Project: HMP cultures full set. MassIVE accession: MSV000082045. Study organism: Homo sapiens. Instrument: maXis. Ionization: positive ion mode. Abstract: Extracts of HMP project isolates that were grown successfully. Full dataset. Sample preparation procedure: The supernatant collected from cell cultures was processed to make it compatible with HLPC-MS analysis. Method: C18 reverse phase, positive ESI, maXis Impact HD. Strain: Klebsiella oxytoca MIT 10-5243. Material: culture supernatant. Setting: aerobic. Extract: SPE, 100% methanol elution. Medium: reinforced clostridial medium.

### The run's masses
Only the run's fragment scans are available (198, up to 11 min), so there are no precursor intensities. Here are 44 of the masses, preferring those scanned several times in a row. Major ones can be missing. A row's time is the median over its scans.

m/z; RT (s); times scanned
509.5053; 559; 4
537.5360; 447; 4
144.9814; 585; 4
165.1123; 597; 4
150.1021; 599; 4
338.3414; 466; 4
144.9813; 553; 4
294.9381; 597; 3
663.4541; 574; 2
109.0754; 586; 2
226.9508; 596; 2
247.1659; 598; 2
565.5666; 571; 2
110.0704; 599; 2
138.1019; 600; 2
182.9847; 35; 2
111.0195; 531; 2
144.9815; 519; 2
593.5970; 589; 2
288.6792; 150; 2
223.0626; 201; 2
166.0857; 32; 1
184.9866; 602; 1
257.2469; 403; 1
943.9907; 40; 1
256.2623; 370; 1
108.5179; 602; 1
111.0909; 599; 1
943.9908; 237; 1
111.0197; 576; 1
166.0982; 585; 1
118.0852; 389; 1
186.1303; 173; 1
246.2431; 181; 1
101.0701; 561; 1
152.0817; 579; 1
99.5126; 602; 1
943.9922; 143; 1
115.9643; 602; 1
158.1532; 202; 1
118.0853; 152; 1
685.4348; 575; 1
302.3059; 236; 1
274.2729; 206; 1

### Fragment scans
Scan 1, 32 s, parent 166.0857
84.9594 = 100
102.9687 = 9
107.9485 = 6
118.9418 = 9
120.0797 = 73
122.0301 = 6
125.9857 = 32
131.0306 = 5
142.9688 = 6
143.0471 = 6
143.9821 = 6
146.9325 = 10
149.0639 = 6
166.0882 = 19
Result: Likely formula C9H11NO2 ([M+H]+, ion C9H12NO2+). Some main peaks are unassigned, so the spectrum may be mixed.

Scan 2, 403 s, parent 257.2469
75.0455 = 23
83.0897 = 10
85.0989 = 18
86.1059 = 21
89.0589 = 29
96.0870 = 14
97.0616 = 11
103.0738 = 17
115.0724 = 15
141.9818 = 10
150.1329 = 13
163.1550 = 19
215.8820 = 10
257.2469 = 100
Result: Likely formula C16H32O2 ([M+H]+, ion C16H33O2+).

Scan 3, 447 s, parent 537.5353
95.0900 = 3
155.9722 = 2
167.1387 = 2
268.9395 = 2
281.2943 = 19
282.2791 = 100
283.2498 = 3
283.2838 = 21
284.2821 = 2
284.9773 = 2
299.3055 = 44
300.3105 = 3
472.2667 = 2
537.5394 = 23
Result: [M+H]+ of C34H68N2O2; a weak lead is N-[2-(hexadecanoylamino)ethyl]hexadecanamide, CCCCCCCCCCCCCCCC(=O)NCCNC(=O)CCCCCCCCCCCCCCC or something close to it. Likely class: Fatty Acyls.
Assigned peaks:
- 281.2943 C18H37N2+
- 282.2791 C18H36NO+
- 299.3055 C18H39N2O+
- 537.5394 C34H69N2O2+ (precursor)

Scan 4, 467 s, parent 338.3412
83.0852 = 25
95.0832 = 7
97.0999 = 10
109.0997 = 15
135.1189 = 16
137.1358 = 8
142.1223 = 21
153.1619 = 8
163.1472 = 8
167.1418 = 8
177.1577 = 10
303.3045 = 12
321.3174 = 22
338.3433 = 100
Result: Likely the lipid FA 22:1 amide (C22H43NO, [M+H]+).

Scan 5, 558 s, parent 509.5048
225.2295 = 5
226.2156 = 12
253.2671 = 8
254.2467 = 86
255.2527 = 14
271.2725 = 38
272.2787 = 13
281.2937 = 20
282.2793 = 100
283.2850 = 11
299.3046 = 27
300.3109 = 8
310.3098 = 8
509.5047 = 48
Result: Likely formula C32H64N2O2 ([M+H]+, ion C32H65N2O2+). Likely class: Fatty Acyls.
Assigned peaks:
- 226.2156 C14H28NO+
- 254.2467 C16H32NO+
- 271.2725 C16H35N2O+
- 281.2937 C18H37N2+
- 282.2793 C18H36NO+
- 299.3046 C18H39N2O+
- 310.3098 C20H40NO+
- 509.5047 C32H65N2O2+ (precursor)
Possible structures for C32H64N2O2 [M+H]+ (probability):
- N-[2-(tetradecanoylamino)ethyl]hexadecanamide, CCCCCCCCCCCCCCCC(=O)NCCNC(=O)CCCCCCCCCCCCC, p=50%
- something else, p=50%

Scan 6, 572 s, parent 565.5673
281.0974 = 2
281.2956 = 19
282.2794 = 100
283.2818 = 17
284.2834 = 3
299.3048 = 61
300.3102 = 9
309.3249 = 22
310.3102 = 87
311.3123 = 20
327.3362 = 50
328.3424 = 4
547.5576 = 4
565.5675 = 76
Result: Likely N-[2-(hexadecanoylamino)ethyl]octadecanamide, CCCCCCCCCCCCCCCCCC(=O)NCCNC(=O)CCCCCCCCCCCCCCC or a close isomer (C36H72N2O2, [M+H]+). Likely class: Fatty Acyls.
Assigned peaks:
- 281.2956 C18H37N2+
- 282.2794 C18H36NO+
- 299.3048 C18H39N2O+
- 309.3249 C20H41N2+
- 310.3102 C20H40NO+
- 327.3362 C20H43N2O+
- 547.5576 C36H71N2O+
- 565.5675 C36H73N2O2+ (precursor)

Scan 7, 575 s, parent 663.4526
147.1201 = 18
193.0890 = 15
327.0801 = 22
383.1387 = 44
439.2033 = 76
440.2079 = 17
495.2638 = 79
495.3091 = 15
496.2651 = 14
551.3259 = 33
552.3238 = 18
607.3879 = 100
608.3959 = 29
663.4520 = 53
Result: C42H63O4P, [M+H]+: Tris(2,4-di-tert-butylphenyl)phosphate or an isomer (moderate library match). CC(C)(C)c1ccc(OP(=O)(Oc2ccc(C(C)(C)C)cc2C(C)(C)C)Oc2ccc(C(C)(C)C)cc2C(C)(C)C)c(C(C)(C)C)c1. Class: Organic acids and derivatives > Organic phosphoric acids and derivatives.
Assigned peaks:
- 383.1387 C22H24O4P+
- 439.2033 C26H32O4P+
- 495.2638 C30H40O4P+
- 551.3259 C34H48O4P+
- 607.3879 C38H56O4P+
- 608.3959 C38H57O4P+•

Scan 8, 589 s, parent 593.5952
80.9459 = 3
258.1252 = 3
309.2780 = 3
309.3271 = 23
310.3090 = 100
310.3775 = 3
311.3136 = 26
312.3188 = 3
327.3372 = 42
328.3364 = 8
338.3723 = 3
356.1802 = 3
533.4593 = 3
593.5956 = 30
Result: Likely CCCCCCCCCCCCCCCCCC(=O)NCCNC(=O)CCCCCCCCCCCCCCCCC or a close isomer (C38H76N2O2, [M+H]+). Likely class: Fatty Acyls.
Assigned peaks:
- 309.3271 C20H41N2+
- 310.3090 C20H40NO+
- 327.3372 C20H43N2O+
- 593.5956 C38H77N2O2+ (precursor)

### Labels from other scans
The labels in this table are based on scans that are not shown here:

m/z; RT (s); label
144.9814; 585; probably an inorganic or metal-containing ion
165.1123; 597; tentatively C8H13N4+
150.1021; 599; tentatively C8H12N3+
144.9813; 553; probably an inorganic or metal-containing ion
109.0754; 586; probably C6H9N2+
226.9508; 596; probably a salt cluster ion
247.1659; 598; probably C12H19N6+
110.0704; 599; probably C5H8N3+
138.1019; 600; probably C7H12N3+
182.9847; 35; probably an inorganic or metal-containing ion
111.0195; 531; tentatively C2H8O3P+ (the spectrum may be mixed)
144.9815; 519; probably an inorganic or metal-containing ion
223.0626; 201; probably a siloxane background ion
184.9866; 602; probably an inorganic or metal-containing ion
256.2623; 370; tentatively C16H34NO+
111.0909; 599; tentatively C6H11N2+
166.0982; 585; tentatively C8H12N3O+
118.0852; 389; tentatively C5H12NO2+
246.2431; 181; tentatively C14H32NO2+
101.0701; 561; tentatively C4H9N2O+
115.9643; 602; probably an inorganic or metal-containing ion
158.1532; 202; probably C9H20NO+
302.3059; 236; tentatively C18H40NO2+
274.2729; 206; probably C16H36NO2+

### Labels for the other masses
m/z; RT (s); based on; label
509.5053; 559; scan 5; probably C32H64N2O2 [M+H]+
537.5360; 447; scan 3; tentatively N-[2-(hexadecanoylamino)ethyl]hexadecanamide or an isomer, C34H68N2O2 [M+H]+, usually a lab contaminant
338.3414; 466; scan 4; likely FA 22:1 amide, C22H43NO [M+H]+, usually a lab contaminant
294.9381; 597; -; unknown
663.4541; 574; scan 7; tentatively Tris(2,4-di-tert-butylphenyl)phosphate or an isomer, C42H63O4P [M+H]+, usually a lab contaminant
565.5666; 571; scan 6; likely N-[2-(hexadecanoylamino)ethyl]octadecanamide or an isomer, C36H72N2O2 [M+H]+, usually a lab contaminant
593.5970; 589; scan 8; likely CCCCCCCCCCCCCCCCCC(=O)NCCNC(=O)CCCCCCCCCCCCCCCCC or an isomer, C38H76N2O2 [M+H]+, usually a lab contaminant
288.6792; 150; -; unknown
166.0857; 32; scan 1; probably C9H11NO2 [M+H]+ (the spectrum may be mixed)
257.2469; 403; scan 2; probably C16H32O2 [M+H]+
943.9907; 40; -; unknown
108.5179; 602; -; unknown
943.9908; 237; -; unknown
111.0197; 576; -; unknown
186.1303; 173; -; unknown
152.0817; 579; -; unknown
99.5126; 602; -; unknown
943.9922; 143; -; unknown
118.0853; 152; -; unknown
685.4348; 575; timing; probably [M+Na]+ of the molecule that gives 663.4541 (tentatively Tris(2,4-di-tert-butylphenyl)phosphate or an isomer), usually a lab contaminant

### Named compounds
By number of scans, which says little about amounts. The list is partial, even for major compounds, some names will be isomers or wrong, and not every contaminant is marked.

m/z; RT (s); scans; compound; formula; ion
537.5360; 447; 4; tentatively N-[2-(hexadecanoylamino)ethyl]hexadecanamide or an isomer, usually a lab contaminant; C34H68N2O2; [M+H]+
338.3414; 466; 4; likely FA 22:1 amide, usually a lab contaminant; C22H43NO; [M+H]+
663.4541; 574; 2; tentatively Tris(2,4-di-tert-butylphenyl)phosphate or an isomer, usually a lab contaminant; C42H63O4P; [M+H]+
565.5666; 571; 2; likely N-[2-(hexadecanoylamino)ethyl]octadecanamide or an isomer, usually a lab contaminant; C36H72N2O2; [M+H]+
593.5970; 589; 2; likely CCCCCCCCCCCCCCCCCC(=O)NCCNC(=O)CCCCCCCCCCCCCCCCC or an isomer, usually a lab contaminant; C38H76N2O2; [M+H]+